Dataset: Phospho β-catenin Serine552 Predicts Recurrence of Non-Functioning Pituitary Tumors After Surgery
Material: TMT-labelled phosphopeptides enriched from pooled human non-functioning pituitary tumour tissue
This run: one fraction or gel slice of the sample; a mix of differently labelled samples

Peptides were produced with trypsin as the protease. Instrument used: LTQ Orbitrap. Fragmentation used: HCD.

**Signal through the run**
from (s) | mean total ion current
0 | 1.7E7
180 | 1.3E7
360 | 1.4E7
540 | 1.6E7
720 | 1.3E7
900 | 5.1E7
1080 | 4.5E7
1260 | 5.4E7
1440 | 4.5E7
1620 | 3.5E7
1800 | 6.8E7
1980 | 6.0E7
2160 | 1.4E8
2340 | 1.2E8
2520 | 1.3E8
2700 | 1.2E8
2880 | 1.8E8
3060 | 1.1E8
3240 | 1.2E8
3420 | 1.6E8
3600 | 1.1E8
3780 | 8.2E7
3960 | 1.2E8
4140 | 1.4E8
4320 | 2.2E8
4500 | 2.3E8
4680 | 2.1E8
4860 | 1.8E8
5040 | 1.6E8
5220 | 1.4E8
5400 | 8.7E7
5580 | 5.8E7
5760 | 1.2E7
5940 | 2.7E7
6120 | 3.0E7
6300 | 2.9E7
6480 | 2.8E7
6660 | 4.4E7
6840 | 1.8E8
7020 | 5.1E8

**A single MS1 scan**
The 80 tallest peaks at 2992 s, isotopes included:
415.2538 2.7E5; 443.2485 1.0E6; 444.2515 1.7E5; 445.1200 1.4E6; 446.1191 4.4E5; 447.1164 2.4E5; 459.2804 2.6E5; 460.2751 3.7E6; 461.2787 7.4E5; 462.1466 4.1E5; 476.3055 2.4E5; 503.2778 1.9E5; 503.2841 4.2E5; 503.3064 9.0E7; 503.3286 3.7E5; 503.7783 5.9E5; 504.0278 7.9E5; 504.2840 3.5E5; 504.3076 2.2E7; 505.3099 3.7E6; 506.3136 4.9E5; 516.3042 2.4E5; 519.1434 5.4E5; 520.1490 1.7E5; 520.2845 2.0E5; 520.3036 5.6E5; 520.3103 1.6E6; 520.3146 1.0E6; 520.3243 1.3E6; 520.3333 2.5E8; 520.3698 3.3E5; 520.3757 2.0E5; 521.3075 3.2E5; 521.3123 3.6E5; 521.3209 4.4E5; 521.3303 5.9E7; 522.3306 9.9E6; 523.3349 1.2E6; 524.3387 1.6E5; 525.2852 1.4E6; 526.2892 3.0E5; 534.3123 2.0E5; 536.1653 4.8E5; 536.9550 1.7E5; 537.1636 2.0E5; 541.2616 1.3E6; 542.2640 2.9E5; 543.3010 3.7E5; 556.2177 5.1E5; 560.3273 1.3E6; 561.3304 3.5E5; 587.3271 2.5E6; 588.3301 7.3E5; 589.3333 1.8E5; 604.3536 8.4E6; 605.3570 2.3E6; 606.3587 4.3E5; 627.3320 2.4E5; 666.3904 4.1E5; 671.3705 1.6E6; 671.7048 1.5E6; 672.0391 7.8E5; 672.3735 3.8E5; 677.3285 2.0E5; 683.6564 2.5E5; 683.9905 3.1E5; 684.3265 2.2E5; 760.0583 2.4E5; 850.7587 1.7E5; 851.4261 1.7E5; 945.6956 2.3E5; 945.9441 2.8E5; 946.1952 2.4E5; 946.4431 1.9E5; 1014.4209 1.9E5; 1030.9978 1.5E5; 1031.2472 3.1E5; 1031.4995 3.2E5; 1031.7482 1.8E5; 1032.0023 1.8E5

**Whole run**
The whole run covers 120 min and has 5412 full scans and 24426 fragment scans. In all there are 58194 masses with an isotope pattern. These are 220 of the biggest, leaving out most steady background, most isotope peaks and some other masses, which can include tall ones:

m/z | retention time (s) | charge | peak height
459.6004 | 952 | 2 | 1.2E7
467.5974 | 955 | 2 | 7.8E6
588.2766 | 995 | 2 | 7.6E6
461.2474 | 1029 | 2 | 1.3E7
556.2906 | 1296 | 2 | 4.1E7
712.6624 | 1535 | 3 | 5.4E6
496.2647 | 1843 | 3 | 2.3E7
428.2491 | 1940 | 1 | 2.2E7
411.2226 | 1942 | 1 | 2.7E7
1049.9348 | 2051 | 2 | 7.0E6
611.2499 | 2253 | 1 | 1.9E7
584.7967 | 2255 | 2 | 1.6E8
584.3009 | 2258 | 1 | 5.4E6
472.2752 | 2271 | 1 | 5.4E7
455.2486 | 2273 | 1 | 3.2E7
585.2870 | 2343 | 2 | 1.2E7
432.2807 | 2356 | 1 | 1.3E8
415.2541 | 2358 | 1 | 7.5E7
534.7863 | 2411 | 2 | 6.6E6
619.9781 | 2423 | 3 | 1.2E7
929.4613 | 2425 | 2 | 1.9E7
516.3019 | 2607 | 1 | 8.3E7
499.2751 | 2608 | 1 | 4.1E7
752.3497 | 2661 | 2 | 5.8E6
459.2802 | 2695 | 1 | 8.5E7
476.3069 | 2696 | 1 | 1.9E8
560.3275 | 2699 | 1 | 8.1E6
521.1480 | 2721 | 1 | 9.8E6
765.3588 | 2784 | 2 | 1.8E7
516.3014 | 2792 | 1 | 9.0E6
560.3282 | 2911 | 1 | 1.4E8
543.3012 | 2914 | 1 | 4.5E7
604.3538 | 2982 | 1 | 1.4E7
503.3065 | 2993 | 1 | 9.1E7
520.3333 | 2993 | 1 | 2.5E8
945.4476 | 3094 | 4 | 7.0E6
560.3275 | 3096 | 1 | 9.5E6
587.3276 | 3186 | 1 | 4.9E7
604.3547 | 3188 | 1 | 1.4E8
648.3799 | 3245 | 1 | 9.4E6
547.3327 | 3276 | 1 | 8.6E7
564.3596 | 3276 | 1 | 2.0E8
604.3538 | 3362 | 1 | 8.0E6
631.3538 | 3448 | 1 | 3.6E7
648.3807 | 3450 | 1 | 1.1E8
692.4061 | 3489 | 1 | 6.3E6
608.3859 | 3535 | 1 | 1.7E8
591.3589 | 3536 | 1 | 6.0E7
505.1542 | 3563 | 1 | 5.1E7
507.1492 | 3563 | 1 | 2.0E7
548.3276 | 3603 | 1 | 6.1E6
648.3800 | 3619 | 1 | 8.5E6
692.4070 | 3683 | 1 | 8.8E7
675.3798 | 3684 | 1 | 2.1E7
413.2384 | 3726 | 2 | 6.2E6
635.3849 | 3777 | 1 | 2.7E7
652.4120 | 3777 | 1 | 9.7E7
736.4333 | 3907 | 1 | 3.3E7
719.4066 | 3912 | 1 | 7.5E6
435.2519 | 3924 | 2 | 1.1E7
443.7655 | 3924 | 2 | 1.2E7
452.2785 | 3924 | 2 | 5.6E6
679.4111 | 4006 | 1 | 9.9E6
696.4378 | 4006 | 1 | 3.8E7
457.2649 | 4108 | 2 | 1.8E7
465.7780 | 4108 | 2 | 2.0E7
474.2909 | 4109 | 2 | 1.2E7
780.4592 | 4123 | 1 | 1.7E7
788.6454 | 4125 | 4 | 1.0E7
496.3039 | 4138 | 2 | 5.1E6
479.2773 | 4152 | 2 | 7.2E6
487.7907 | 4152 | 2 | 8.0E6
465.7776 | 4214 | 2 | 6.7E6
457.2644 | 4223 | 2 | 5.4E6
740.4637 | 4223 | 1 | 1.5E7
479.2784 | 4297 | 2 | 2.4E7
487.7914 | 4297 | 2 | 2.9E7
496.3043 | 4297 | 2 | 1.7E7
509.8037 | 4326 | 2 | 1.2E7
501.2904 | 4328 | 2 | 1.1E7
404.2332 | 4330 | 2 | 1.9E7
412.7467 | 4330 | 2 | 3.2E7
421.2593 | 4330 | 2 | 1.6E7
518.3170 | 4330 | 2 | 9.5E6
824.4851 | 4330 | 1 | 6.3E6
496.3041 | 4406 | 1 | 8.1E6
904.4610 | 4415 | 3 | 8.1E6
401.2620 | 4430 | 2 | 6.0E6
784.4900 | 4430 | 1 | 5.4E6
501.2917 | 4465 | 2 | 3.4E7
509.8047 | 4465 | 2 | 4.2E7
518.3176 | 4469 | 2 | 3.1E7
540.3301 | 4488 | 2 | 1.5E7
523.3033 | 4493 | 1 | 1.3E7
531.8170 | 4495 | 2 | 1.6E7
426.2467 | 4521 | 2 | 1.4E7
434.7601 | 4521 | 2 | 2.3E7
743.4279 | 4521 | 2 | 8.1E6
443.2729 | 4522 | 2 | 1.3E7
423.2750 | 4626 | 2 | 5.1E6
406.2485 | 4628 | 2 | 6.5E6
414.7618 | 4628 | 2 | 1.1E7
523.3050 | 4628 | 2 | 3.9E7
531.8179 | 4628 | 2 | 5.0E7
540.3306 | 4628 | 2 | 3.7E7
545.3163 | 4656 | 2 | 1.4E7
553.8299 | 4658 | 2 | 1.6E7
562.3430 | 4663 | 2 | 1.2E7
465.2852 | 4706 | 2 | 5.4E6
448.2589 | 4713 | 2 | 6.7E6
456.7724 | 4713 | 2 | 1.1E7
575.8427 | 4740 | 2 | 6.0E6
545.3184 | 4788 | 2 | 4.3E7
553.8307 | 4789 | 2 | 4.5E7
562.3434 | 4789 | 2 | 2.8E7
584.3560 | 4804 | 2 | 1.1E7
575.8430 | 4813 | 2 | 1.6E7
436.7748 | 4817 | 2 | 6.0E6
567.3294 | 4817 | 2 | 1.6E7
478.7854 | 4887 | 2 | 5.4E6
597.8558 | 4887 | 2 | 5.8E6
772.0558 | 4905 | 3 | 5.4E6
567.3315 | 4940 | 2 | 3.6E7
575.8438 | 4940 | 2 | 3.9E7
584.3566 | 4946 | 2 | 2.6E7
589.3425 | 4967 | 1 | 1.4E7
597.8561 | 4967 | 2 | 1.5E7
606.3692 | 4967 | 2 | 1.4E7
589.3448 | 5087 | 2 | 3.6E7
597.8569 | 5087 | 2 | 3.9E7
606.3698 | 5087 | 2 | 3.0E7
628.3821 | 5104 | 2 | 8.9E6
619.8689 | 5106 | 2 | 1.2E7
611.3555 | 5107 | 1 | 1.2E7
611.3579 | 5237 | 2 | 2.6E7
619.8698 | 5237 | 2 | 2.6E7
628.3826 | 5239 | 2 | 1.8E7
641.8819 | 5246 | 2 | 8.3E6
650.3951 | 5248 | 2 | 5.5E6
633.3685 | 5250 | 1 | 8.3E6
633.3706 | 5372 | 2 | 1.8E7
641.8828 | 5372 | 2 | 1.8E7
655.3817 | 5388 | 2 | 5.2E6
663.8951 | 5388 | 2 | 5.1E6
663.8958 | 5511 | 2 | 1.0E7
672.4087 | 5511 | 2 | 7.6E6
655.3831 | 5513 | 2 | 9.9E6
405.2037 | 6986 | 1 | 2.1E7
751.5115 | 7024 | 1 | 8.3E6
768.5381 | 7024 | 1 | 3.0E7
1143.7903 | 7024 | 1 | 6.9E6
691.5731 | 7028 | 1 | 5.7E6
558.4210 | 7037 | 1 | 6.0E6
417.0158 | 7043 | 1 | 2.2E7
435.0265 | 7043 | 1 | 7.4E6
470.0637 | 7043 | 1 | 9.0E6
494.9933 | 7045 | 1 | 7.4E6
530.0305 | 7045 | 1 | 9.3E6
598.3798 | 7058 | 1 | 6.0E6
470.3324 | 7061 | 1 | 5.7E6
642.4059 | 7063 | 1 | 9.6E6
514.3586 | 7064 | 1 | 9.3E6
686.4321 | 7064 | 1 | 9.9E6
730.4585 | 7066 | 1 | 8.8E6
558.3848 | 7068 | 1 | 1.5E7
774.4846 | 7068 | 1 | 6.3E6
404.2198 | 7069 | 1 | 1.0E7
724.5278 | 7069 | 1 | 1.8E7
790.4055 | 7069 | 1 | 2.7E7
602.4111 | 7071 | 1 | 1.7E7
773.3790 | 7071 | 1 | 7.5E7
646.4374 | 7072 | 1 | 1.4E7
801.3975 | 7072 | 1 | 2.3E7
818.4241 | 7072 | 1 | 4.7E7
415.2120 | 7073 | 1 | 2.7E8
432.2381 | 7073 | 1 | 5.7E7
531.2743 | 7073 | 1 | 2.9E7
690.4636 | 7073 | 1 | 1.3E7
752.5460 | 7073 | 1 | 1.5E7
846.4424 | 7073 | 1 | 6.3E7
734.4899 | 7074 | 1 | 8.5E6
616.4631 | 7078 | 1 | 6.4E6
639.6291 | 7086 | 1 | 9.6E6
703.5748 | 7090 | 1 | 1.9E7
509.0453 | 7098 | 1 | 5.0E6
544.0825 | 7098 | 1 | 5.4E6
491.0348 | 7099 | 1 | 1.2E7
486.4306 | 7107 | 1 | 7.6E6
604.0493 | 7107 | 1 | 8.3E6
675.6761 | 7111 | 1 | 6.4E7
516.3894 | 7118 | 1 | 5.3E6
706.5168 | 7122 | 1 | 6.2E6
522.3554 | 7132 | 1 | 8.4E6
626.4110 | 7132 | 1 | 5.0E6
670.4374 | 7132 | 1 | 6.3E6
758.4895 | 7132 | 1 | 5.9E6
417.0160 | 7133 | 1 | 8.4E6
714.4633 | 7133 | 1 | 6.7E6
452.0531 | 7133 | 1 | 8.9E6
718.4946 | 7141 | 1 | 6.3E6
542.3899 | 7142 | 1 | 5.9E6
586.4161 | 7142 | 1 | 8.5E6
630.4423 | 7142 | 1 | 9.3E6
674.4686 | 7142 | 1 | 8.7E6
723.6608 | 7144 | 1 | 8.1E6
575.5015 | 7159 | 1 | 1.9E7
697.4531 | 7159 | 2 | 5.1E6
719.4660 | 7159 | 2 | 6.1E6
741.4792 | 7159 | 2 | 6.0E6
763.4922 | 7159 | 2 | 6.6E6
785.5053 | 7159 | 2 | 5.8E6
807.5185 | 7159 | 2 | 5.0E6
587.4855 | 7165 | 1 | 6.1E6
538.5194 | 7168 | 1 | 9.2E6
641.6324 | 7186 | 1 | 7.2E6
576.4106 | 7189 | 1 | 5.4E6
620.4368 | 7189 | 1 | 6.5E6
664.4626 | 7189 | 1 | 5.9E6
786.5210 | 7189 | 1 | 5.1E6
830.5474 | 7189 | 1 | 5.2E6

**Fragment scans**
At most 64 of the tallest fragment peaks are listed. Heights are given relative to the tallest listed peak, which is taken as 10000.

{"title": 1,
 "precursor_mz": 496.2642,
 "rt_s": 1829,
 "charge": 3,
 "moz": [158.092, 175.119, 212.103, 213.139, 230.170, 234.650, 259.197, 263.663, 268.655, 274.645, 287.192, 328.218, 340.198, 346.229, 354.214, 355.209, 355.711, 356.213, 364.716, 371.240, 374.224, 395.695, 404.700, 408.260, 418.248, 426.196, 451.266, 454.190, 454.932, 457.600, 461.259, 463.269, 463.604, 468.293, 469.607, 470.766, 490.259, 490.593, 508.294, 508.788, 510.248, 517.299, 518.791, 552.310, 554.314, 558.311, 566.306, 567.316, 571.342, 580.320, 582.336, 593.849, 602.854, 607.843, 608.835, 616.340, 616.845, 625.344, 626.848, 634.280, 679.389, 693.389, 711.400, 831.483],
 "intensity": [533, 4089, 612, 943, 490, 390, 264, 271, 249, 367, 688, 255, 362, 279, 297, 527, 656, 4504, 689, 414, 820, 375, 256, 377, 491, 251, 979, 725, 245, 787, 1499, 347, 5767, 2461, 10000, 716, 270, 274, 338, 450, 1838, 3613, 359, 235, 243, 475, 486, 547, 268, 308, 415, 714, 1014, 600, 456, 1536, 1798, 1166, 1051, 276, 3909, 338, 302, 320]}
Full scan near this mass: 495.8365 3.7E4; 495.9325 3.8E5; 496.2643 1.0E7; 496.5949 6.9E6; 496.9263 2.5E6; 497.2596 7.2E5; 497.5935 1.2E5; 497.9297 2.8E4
Peptide: (+229.16)-GS(+79.97)PTRPNPPVR (secure)
Marked peaks:
* 158.092 = y1-NH3
* 175.119 = y1
* 212.103 = int(PN)
* 230.170 = intact tag
* 234.650 = y4 2+
* 259.197 = a1
* 287.192 = b1
* 340.198 = y6 2+
* 354.214 = y3-NH3
* 355.209 = int(PTR)
* 355.711 = b5-H3PO4 2+
* 356.213 = b2-H3PO4
* 371.240 = y3
* 395.695 = b5-H2O 2+
* 404.700 = b5 2+
* 418.248 = y7 2+
* 426.196 = a2
* 451.266 = y4-NH3
* 454.190 = b2
* 461.259 = b7-H3PO4 2+
* 463.604 = prec-H3PO4 3+
* 468.293 = y4
* 490.259 = prec-H2O 3+
* 490.593 = prec-H2O 3+ 13C
* 508.294 = y9-H2O 2+
* 508.788 = y9-NH3 2+
* 510.248 = b7 2+
* 517.299 = y9 2+
* 554.314 = b4-H3PO4
* 558.311 = b9-H3PO4 2+
* 566.306 = int(PTRPN)
* 582.336 = y5
* 607.843 = b10-H3PO4 2+
* 634.280 = b4-H2O
* 679.389 = y6

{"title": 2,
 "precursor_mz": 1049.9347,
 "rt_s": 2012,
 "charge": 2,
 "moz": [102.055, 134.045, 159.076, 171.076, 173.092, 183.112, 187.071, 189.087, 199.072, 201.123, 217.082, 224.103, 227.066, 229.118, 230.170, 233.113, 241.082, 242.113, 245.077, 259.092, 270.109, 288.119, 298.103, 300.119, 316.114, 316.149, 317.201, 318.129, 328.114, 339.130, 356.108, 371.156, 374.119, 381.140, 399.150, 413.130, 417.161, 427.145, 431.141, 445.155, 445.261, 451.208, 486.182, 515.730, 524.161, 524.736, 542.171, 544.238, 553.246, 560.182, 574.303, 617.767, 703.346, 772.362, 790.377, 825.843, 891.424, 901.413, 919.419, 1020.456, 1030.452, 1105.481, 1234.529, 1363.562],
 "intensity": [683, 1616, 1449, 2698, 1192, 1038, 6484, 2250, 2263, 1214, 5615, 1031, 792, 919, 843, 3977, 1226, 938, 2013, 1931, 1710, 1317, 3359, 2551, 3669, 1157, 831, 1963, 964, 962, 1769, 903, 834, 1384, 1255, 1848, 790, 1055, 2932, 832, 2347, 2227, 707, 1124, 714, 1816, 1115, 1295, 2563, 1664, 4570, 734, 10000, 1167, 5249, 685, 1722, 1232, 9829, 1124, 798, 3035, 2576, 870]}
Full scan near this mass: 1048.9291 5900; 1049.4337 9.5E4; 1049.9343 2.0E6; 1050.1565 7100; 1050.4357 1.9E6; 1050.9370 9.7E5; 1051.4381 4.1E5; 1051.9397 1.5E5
Peptide: (+229.16)-SQEESEEGEEDATSEVD (secure)
Marked peaks:
* 102.055 = imm E
* 134.045 = y1
* 230.170 = intact tag
* 233.113 = y2
* 270.109 = int(DAT-H2O)
* 288.119 = int(DAT)
* 298.103 = int(EEG-H2O)
* 300.119 = int(TSE-H2O)
* 316.114 = int(EEG)
* 316.149 = int(SEV)
* 317.201 = b1
* 318.129 = int(TSE)
* 356.108 = int(EED-H2O)
* 374.119 = int(EED)
* 417.161 = int(EDAT)
* 431.141 = int(GEED)
* 445.155 = int(EEGE)
* 445.261 = b2
* 574.303 = b3
* 703.346 = b4
* 772.362 = b5-H2O
* 790.377 = b5
* 891.424 = a6
* 901.413 = b6-H2O
* 919.419 = b6
* 1030.452 = b7-H2O
* 1105.481 = b8
* 1234.529 = b9
* 1363.562 = b10

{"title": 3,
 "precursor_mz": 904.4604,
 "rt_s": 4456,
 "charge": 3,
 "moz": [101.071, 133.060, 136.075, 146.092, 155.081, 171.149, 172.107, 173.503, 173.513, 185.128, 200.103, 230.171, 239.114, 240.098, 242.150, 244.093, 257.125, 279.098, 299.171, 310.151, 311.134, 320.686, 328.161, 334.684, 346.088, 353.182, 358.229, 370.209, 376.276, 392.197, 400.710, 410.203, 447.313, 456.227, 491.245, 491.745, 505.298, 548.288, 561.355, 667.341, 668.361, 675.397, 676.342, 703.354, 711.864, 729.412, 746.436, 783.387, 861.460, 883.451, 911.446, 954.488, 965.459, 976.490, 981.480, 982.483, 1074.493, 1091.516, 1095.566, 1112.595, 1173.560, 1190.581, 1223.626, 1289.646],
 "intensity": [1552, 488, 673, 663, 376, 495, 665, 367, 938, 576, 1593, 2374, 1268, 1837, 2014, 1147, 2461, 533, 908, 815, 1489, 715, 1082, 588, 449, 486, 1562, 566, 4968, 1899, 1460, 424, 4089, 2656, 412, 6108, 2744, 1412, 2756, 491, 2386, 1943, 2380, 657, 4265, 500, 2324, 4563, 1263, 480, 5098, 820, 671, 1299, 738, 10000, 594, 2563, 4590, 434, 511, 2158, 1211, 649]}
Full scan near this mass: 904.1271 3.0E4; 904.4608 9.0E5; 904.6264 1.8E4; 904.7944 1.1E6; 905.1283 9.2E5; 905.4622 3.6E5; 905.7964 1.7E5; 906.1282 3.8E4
Peptide: (+229.16)-QFYDQALQQAVVDDDANNAK(+229.16) (secure)
Marked peaks:
* 101.071 = imm Q
* 136.075 = imm Y
* 172.107 = int(QA-CO)
* 185.128 = int(AL)
* 200.103 = int(QA)
* 230.171 = intact tag
* 242.150 = int(LQ)
* 244.093 = int(DQ)
* 257.125 = int(QQ)
* 279.098 = int(YD)
* 299.171 = int(QAV)
* 311.134 = int(FY)
* 328.161 = int(QQA)
* 346.088 = int(DDD)
* 358.229 = b1
* 370.209 = int(LQQ)
* 376.276 = y1
* 447.313 = y2
* 505.298 = b2
* 561.355 = y3
* 668.361 = b3
* 675.397 = y4
* 729.412 = y5-NH3
* 746.436 = y5
* 783.387 = b4
* 861.460 = y6
* 883.451 = a5
* 911.446 = b5
* 954.488 = a6
* 965.459 = b6-NH3
* 976.490 = y7
* 982.483 = b6
* 1074.493 = y8-NH3
* 1091.516 = y8
* 1095.566 = b7
* 1173.560 = y9-NH3
* 1190.581 = y9
* 1223.626 = b8
* 1289.646 = y10

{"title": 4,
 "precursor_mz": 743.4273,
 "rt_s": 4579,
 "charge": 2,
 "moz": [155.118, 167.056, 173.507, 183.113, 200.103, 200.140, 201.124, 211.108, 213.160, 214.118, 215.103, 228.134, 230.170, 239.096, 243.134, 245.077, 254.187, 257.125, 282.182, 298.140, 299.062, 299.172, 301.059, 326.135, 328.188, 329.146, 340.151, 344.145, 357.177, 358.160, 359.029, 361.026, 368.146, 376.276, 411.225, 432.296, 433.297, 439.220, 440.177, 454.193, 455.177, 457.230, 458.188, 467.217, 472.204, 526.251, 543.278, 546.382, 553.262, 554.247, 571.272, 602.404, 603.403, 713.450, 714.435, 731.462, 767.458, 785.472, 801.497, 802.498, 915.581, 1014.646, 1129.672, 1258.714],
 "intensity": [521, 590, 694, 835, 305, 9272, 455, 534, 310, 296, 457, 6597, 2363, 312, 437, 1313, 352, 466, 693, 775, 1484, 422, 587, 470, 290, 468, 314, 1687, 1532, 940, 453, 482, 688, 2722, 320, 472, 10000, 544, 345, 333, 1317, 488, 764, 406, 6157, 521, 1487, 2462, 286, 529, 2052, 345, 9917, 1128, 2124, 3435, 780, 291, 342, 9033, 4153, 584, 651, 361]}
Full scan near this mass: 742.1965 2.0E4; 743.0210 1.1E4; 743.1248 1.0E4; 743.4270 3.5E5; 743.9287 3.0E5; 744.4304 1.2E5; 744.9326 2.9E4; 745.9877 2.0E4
Peptide: NIEDVIAQGIGK(+229.16) (secure)
Marked peaks:
* 200.103 = int(AQ)
* 200.140 = a2
* 211.108 = b2-NH3
* 213.160 = int(VI)
* 215.103 = int(DV)
* 228.134 = b2
* 230.170 = intact tag
* 243.134 = int(IE)
* 245.077 = int(ED)
* 257.125 = int(AQG)
* 299.172 = int(QGI)
* 326.135 = int(EDV-H2O)
* 328.188 = int(DVI)
* 340.151 = b3-NH3
* 344.145 = int(EDV)
* 357.177 = b3
* 358.160 = int(IED)
* 376.276 = y1
* 433.297 = y2
* 454.193 = b4-H2O
* 455.177 = b4-NH3
* 457.230 = int(IEDV)
* 472.204 = b4
* 543.278 = a5
* 546.382 = y3
* 553.262 = b5-H2O
* 554.247 = b5-NH3
* 571.272 = b5
* 603.403 = y4
* 714.435 = y5-NH3
* 731.462 = y5
* 785.472 = y6-NH3
* 802.498 = y6
* 915.581 = y7
* 1014.646 = y8
* 1129.672 = y9
* 1258.714 = y10

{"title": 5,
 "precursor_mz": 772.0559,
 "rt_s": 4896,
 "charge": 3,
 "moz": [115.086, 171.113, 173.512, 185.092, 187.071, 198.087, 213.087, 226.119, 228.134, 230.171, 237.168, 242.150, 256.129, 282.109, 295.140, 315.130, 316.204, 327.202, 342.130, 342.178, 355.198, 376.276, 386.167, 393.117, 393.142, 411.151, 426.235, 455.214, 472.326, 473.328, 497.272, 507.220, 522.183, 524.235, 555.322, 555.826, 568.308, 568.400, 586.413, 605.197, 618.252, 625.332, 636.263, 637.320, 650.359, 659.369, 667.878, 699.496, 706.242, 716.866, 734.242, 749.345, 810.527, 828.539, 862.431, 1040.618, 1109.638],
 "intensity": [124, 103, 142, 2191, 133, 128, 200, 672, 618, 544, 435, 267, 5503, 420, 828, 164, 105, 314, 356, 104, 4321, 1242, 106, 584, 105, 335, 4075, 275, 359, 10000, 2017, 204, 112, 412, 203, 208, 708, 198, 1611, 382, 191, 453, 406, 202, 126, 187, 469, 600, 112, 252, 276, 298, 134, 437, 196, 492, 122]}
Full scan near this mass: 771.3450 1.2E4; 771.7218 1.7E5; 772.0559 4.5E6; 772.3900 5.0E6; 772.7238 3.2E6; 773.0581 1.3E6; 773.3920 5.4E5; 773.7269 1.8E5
Peptide: (+42.01)-AAAVAAAGAGEPQS(+79.97)PDELLPK(+229.16) (secure)
Marked peaks:
* 171.113 = int(AV)
* 185.092 = b2
* 187.071 = int(GE)
* 213.087 = int(PD)
* 226.119 = int(PQ)
* 228.134 = a3
* 230.171 = intact tag
* 237.168 = y2 2+
* 242.150 = int(AAV)
* 256.129 = b3
* 315.130 = int(GAGE)
* 327.202 = a4
* 342.130 = int(PDE)
* 355.198 = b4
* 376.276 = y1
* 393.117 = int(PQS(+79.97))
* 426.235 = b5
* 455.214 = int(PDEL)
* 473.328 = y2
* 497.272 = b6
* 555.322 = y8-H3PO4 2+
* 555.826 = y8-H3PO4 2+ 13C
* 568.308 = b7
* 568.400 = y3-H2O
* 586.413 = y3
* 605.197 = int(PQS(+79.97)PD)
* 625.332 = b8
* 667.878 = y10-H3PO4 2+
* 699.496 = y4
* 716.866 = y10 2+
* 734.242 = int(PQS(+79.97)PDE)
* 810.527 = y5-H2O
* 828.539 = y5
* 1040.618 = y7
* 1109.638 = y8-H3PO4

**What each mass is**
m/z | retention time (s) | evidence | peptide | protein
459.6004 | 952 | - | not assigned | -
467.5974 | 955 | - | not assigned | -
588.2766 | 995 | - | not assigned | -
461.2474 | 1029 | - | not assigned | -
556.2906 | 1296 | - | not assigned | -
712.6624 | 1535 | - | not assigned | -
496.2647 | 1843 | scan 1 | (+229.16)-GS(+79.97)PTRPNPPVR | DPYSL3
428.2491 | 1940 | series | probably an ethoxylated polymer, in a series with steps of C2H4O | -
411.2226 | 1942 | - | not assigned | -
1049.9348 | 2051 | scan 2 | (+229.16)-SQEESEEGEEDATSEVD | CHGB
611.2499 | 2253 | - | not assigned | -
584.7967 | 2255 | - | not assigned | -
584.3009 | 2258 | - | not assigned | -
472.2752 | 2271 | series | probably an ethoxylated polymer, in a series with steps of C2H4O | -
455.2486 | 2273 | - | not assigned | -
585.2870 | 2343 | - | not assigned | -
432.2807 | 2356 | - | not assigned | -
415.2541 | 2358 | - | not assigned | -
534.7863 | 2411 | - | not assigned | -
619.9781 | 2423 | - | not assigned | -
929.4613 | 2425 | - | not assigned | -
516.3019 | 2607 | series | probably an ethoxylated polymer, in a series with steps of C2H4O | -
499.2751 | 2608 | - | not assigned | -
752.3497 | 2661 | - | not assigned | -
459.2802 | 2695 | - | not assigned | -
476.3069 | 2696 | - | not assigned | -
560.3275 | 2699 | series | probably an ethoxylated polymer, in a series with steps of C2H4O | -
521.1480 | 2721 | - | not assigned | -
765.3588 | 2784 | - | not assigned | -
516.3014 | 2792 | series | probably an ethoxylated polymer, in a series with steps of C2H4O | -
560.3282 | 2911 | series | probably an ethoxylated polymer, in a series with steps of C2H4O | -
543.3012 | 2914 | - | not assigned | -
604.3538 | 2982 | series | probably an ethoxylated polymer, in a series with steps of C2H4O | -
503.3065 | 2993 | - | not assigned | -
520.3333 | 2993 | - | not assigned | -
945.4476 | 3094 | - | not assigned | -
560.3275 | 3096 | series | probably an ethoxylated polymer, in a series with steps of C2H4O | -
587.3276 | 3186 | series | probably an ethoxylated polymer, in a series with steps of C2H4O | -
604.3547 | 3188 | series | probably an ethoxylated polymer, in a series with steps of C2H4O | -
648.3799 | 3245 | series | probably an ethoxylated polymer, in a series with steps of C2H4O | -
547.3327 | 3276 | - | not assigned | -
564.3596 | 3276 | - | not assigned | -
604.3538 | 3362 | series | probably an ethoxylated polymer, in a series with steps of C2H4O | -
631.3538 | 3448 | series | probably an ethoxylated polymer, in a series with steps of C2H4O | -
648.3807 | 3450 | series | probably an ethoxylated polymer, in a series with steps of C2H4O | -
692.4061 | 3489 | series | probably an ethoxylated polymer, in a series with steps of C2H4O | -
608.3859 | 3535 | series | probably an ethoxylated polymer, in a series with steps of C2H4O | -
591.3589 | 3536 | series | probably an ethoxylated polymer, in a series with steps of C2H4O | -
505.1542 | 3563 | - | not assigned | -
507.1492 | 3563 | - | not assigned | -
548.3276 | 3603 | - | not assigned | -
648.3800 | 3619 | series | probably an ethoxylated polymer, in a series with steps of C2H4O | -
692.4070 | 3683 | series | probably an ethoxylated polymer, in a series with steps of C2H4O | -
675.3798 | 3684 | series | probably an ethoxylated polymer, in a series with steps of C2H4O | -
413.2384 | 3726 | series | probably an ethoxylated polymer, in a series with steps of C2H4O | -
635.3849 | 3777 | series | probably an ethoxylated polymer, in a series with steps of C2H4O | -
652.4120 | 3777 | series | probably an ethoxylated polymer, in a series with steps of C2H4O | -
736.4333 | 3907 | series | probably an ethoxylated polymer, in a series with steps of C2H4O | -
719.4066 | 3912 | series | probably an ethoxylated polymer, in a series with steps of C2H4O | -
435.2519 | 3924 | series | probably an ethoxylated polymer, in a series with steps of C2H4O | -
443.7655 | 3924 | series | probably an ethoxylated polymer, in a series with steps of C2H4O | -
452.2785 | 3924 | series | probably an ethoxylated polymer, in a series with steps of C2H4O | -
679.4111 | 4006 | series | probably an ethoxylated polymer, in a series with steps of C2H4O | -
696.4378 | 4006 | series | probably an ethoxylated polymer, in a series with steps of C2H4O | -
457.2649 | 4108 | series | probably an ethoxylated polymer, in a series with steps of C2H4O | -
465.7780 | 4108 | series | probably an ethoxylated polymer, in a series with steps of C2H4O | -
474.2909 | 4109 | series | probably an ethoxylated polymer, in a series with steps of C2H4O | -
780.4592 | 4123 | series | probably an ethoxylated polymer, in a series with steps of C2H4O | -
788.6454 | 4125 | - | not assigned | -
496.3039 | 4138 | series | probably an ethoxylated polymer, in a series with steps of C2H4O | -
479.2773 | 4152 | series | probably an ethoxylated polymer, in a series with steps of C2H4O | -
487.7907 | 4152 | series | probably an ethoxylated polymer, in a series with steps of C2H4O | -
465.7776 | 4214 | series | probably an ethoxylated polymer, in a series with steps of C2H4O | -
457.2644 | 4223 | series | probably an ethoxylated polymer, in a series with steps of C2H4O | -
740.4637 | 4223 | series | probably an ethoxylated polymer, in a series with steps of C2H4O | -
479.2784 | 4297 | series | probably an ethoxylated polymer, in a series with steps of C2H4O | -
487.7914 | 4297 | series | probably an ethoxylated polymer, in a series with steps of C2H4O | -
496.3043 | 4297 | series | probably an ethoxylated polymer, in a series with steps of C2H4O | -
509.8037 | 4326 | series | probably an ethoxylated polymer, in a series with steps of C2H4O | -
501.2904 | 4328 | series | probably an ethoxylated polymer, in a series with steps of C2H4O | -
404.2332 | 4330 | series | probably an ethoxylated polymer, in a series with steps of C2H4O | -
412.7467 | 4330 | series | probably an ethoxylated polymer, in a series with steps of C2H4O | -
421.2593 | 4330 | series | probably an ethoxylated polymer, in a series with steps of C2H4O | -
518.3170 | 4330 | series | probably an ethoxylated polymer, in a series with steps of C2H4O | -
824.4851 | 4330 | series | probably an ethoxylated polymer, in a series with steps of C2H4O | -
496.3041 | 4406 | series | probably an ethoxylated polymer, in a series with steps of C2H4O | -
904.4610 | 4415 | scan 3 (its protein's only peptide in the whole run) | (+229.16)-QFYDQALQQAVVDDDANNAK(+229.16) | CD81 (rests on one peptide)
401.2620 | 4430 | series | probably an ethoxylated polymer, in a series with steps of C2H4O | -
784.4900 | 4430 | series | probably an ethoxylated polymer, in a series with steps of C2H4O | -
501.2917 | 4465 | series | probably an ethoxylated polymer, in a series with steps of C2H4O | -
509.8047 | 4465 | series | probably an ethoxylated polymer, in a series with steps of C2H4O | -
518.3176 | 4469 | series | probably an ethoxylated polymer, in a series with steps of C2H4O | -
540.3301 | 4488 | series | probably an ethoxylated polymer, in a series with steps of C2H4O | -
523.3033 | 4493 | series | probably an ethoxylated polymer, in a series with steps of C2H4O | -
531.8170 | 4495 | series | probably an ethoxylated polymer, in a series with steps of C2H4O | -
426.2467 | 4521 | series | probably an ethoxylated polymer, in a series with steps of C2H4O | -
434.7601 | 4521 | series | probably an ethoxylated polymer, in a series with steps of C2H4O | -
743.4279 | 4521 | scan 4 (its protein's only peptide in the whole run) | NIEDVIAQGIGK(+229.16) | RPLP2 (rests on one peptide)
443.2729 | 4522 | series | probably an ethoxylated polymer, in a series with steps of C2H4O | -
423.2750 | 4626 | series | probably an ethoxylated polymer, in a series with steps of C2H4O | -
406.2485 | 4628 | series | probably an ethoxylated polymer, in a series with steps of C2H4O | -
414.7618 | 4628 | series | probably an ethoxylated polymer, in a series with steps of C2H4O | -
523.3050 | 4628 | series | probably an ethoxylated polymer, in a series with steps of C2H4O | -
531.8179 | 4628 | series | probably an ethoxylated polymer, in a series with steps of C2H4O | -
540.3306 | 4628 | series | probably an ethoxylated polymer, in a series with steps of C2H4O | -
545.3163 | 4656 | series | probably an ethoxylated polymer, in a series with steps of C2H4O | -
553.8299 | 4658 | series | probably an ethoxylated polymer, in a series with steps of C2H4O | -
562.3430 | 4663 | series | probably an ethoxylated polymer, in a series with steps of C2H4O | -
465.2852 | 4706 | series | probably an ethoxylated polymer, in a series with steps of C2H4O | -
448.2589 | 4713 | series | probably an ethoxylated polymer, in a series with steps of C2H4O | -
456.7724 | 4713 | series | probably an ethoxylated polymer, in a series with steps of C2H4O | -
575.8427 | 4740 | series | probably an ethoxylated polymer, in a series with steps of C2H4O | -
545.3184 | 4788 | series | probably an ethoxylated polymer, in a series with steps of C2H4O | -
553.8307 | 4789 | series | probably an ethoxylated polymer, in a series with steps of C2H4O | -
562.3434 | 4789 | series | probably an ethoxylated polymer, in a series with steps of C2H4O | -
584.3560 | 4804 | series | probably an ethoxylated polymer, in a series with steps of C2H4O | -
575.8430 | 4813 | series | probably an ethoxylated polymer, in a series with steps of C2H4O | -
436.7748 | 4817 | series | probably an ethoxylated polymer, in a series with steps of C2H4O | -
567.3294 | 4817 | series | probably an ethoxylated polymer, in a series with steps of C2H4O | -
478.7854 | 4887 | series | probably an ethoxylated polymer, in a series with steps of C2H4O | -
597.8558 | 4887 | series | probably an ethoxylated polymer, in a series with steps of C2H4O | -
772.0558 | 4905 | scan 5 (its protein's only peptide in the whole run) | (+42.01)-AAAVAAAGAGEPQS(+79.97)PDELLPK(+229.16) | TOMM22 (rests on one peptide)
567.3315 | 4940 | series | probably an ethoxylated polymer, in a series with steps of C2H4O | -
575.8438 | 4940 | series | probably an ethoxylated polymer, in a series with steps of C2H4O | -
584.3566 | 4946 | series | probably an ethoxylated polymer, in a series with steps of C2H4O | -
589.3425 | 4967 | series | probably an ethoxylated polymer, in a series with steps of C2H4O | -
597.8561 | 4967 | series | probably an ethoxylated polymer, in a series with steps of C2H4O | -
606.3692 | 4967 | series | probably an ethoxylated polymer, in a series with steps of C2H4O | -
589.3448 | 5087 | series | probably an ethoxylated polymer, in a series with steps of C2H4O | -
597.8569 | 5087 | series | probably an ethoxylated polymer, in a series with steps of C2H4O | -
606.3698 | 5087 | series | probably an ethoxylated polymer, in a series with steps of C2H4O | -
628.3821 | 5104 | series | probably an ethoxylated polymer, in a series with steps of C2H4O | -
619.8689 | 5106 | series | probably an ethoxylated polymer, in a series with steps of C2H4O | -
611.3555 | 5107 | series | probably an ethoxylated polymer, in a series with steps of C2H4O | -
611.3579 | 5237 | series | probably an ethoxylated polymer, in a series with steps of C2H4O | -
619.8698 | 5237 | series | probably an ethoxylated polymer, in a series with steps of C2H4O | -
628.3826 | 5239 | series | probably an ethoxylated polymer, in a series with steps of C2H4O | -
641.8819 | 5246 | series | probably an ethoxylated polymer, in a series with steps of C2H4O | -
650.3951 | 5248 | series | probably an ethoxylated polymer, in a series with steps of C2H4O | -
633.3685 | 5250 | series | probably an ethoxylated polymer, in a series with steps of C2H4O | -
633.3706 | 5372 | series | probably an ethoxylated polymer, in a series with steps of C2H4O | -
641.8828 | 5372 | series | probably an ethoxylated polymer, in a series with steps of C2H4O | -
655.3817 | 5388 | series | probably an ethoxylated polymer, in a series with steps of C2H4O | -
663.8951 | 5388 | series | probably an ethoxylated polymer, in a series with steps of C2H4O | -
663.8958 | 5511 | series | probably an ethoxylated polymer, in a series with steps of C2H4O | -
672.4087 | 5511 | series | probably an ethoxylated polymer, in a series with steps of C2H4O | -
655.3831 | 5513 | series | probably an ethoxylated polymer, in a series with steps of C2H4O | -
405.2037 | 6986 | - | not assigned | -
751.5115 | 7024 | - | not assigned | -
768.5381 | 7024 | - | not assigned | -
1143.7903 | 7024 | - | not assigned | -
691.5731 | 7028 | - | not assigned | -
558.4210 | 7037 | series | probably an ethoxylated polymer, in a series with steps of C2H4O | -
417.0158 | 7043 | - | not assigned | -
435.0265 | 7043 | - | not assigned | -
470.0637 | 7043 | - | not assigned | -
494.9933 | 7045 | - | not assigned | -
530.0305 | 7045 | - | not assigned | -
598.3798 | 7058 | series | probably an ethoxylated polymer, in a series with steps of C2H4O | -
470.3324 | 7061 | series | probably an ethoxylated polymer, in a series with steps of C2H4O | -
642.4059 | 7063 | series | probably an ethoxylated polymer, in a series with steps of C2H4O | -
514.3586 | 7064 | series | probably an ethoxylated polymer, in a series with steps of C2H4O | -
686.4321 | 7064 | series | probably an ethoxylated polymer, in a series with steps of C2H4O | -
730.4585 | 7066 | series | probably an ethoxylated polymer, in a series with steps of C2H4O | -
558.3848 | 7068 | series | probably an ethoxylated polymer, in a series with steps of C2H4O | -
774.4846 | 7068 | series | probably an ethoxylated polymer, in a series with steps of C2H4O | -
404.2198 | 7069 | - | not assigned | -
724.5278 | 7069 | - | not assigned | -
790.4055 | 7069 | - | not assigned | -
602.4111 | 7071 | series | probably an ethoxylated polymer, in a series with steps of C2H4O | -
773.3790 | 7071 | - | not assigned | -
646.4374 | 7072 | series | probably an ethoxylated polymer, in a series with steps of C2H4O | -
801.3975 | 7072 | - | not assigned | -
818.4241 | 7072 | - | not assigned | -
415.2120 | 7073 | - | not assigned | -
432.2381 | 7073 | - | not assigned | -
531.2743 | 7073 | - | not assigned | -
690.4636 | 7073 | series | probably an ethoxylated polymer, in a series with steps of C2H4O | -
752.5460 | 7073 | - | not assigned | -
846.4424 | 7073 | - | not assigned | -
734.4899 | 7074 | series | probably an ethoxylated polymer, in a series with steps of C2H4O | -
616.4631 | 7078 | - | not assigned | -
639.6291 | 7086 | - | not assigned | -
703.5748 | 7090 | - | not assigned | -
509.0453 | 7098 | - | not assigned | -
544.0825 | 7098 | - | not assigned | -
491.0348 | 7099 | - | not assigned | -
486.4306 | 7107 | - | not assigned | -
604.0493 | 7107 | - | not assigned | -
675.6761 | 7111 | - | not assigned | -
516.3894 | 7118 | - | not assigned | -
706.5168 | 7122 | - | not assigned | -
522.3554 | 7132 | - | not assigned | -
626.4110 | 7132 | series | probably an ethoxylated polymer, in a series with steps of C2H4O | -
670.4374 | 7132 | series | probably an ethoxylated polymer, in a series with steps of C2H4O | -
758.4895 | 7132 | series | probably an ethoxylated polymer, in a series with steps of C2H4O | -
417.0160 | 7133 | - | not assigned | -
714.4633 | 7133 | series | probably an ethoxylated polymer, in a series with steps of C2H4O | -
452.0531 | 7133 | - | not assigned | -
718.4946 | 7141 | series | probably an ethoxylated polymer, in a series with steps of C2H4O | -
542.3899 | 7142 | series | probably an ethoxylated polymer, in a series with steps of C2H4O | -
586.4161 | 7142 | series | probably an ethoxylated polymer, in a series with steps of C2H4O | -
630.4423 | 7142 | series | probably an ethoxylated polymer, in a series with steps of C2H4O | -
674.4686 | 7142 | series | probably an ethoxylated polymer, in a series with steps of C2H4O | -
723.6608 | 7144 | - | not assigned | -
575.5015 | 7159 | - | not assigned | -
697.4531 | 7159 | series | probably an ethoxylated polymer, in a series with steps of C2H4O | -
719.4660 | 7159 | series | probably an ethoxylated polymer, in a series with steps of C2H4O | -
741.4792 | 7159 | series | probably an ethoxylated polymer, in a series with steps of C2H4O | -
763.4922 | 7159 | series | probably an ethoxylated polymer, in a series with steps of C2H4O | -
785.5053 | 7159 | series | probably an ethoxylated polymer, in a series with steps of C2H4O | -
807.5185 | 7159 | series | probably an ethoxylated polymer, in a series with steps of C2H4O | -
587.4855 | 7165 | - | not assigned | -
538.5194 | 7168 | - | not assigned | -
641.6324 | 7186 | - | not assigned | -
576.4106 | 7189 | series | probably an ethoxylated polymer, in a series with steps of C2H4O | -
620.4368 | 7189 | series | probably an ethoxylated polymer, in a series with steps of C2H4O | -
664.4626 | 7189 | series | probably an ethoxylated polymer, in a series with steps of C2H4O | -
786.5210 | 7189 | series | probably an ethoxylated polymer, in a series with steps of C2H4O | -
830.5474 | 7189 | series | probably an ethoxylated polymer, in a series with steps of C2H4O | -

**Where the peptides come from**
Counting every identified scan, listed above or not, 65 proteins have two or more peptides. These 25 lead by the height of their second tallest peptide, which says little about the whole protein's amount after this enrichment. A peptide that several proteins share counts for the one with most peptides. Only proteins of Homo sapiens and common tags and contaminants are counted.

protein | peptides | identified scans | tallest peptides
Serine/arginine repetitive matrix protein 1 (SRRM1, Q8IYB3) | 14 | 21 | 4.6E6 2.0E6 1.0E6
Secretogranin-1 (CHGB, P05060) | 4 | 24 | 7.0E6 1.5E6 7.6E5
Dihydropyrimidinase-related protein 3 (DPYSL3, Q14195) | 2 | 14 | 2.3E7 1.5E6
Serine/arginine repetitive matrix protein 2 (SRRM2, Q9UQ35) | 20 | 37 | 2.0E6 1.4E6 7.8E5
Transcription elongation factor A protein-like 3 (TCEAL3, Q969E4) | 3 | 11 | 1.7E6 1.3E6 0
Bcl-2-associated transcription factor 1 (BCLAF1, Q9NYF8) | 2 | 7 | 1.1E6 9.4E5
Fibrinogen beta chain (FGB, P02675) | 3 | 9 | 3.4E6 7.5E5 8.6E4
Heterogeneous nuclear ribonucleoprotein U-like protein 2 (HNRNPUL2, Q1KMD3) | 2 | 4 | 7.8E5 6.7E5
Isoform 2 of Retrotransposon-derived protein PEG10 (PEG10, Q86TG7-2) (or a close relative) | 2 | 7 | 1.2E6 6.0E5
Small glutamine-rich tetratricopeptide repeat-containing protein alpha (SGTA, O43765) | 2 | 3 | 7.1E5 4.9E5
Nuclear ubiquitous casein and cyclin-dependent kinase substrate 1 (NUCKS1, Q9H1E3) | 3 | 11 | 2.4E6 4.2E5 6.0E4
Prothymosin alpha (PTMA, P06454) | 3 | 7 | 8.5E5 3.7E5 8.2E4
Serine/arginine-rich splicing factor 6 (SRSF6, Q13247) | 4 | 15 | 6.0E5 3.1E5 9.3E4
Zinc finger CCCH domain-containing protein 18 (ZC3H18, Q86VM9) | 2 | 2 | 3.8E5 2.8E5
Pro-opiomelanocortin (POMC, P01189) | 6 | 15 | 1.5E6 2.0E5 1.9E5
Heat shock-related 70 kDa protein 2 (HSPA2, P54652) (or a close relative) | 3 | 6 | 4.3E5 1.8E5 9.7E4
Albumin (ALB, P02768) | 10 | 14 | 1.4E6 1.7E5 1.2E5
Chromogranin-A (CHGA, P10645) | 5 | 10 | 5.1E5 1.7E5 9.1E4
Beta-2-syntrophin (SNTB2, Q13425) | 2 | 7 | 2.4E6 1.4E5
Vimentin (VIM, P08670) | 3 | 4 | 1.6E5 1.4E5 7.5E4
ATP synthase F(1) complex subunit alpha, mitochondrial (ATP5F1A, P25705) | 2 | 3 | 2.3E5 1.4E5
Calmodulin-1 (CALM1, P0DP23) | 2 | 11 | 4.2E6 1.1E5
Neurosecretory protein VGF (VGF, O15240) | 2 | 4 | 1.8E5 1.1E5
Tubulin alpha-1A chain (TUBA1A, Q71U36) (or a close relative) | 2 | 3 | 1.2E5 1.1E5
Serine protease 1 (PRSS1, P00760, Bos taurus), a common contaminant | 2 | 3 | 2.3E5 9.8E4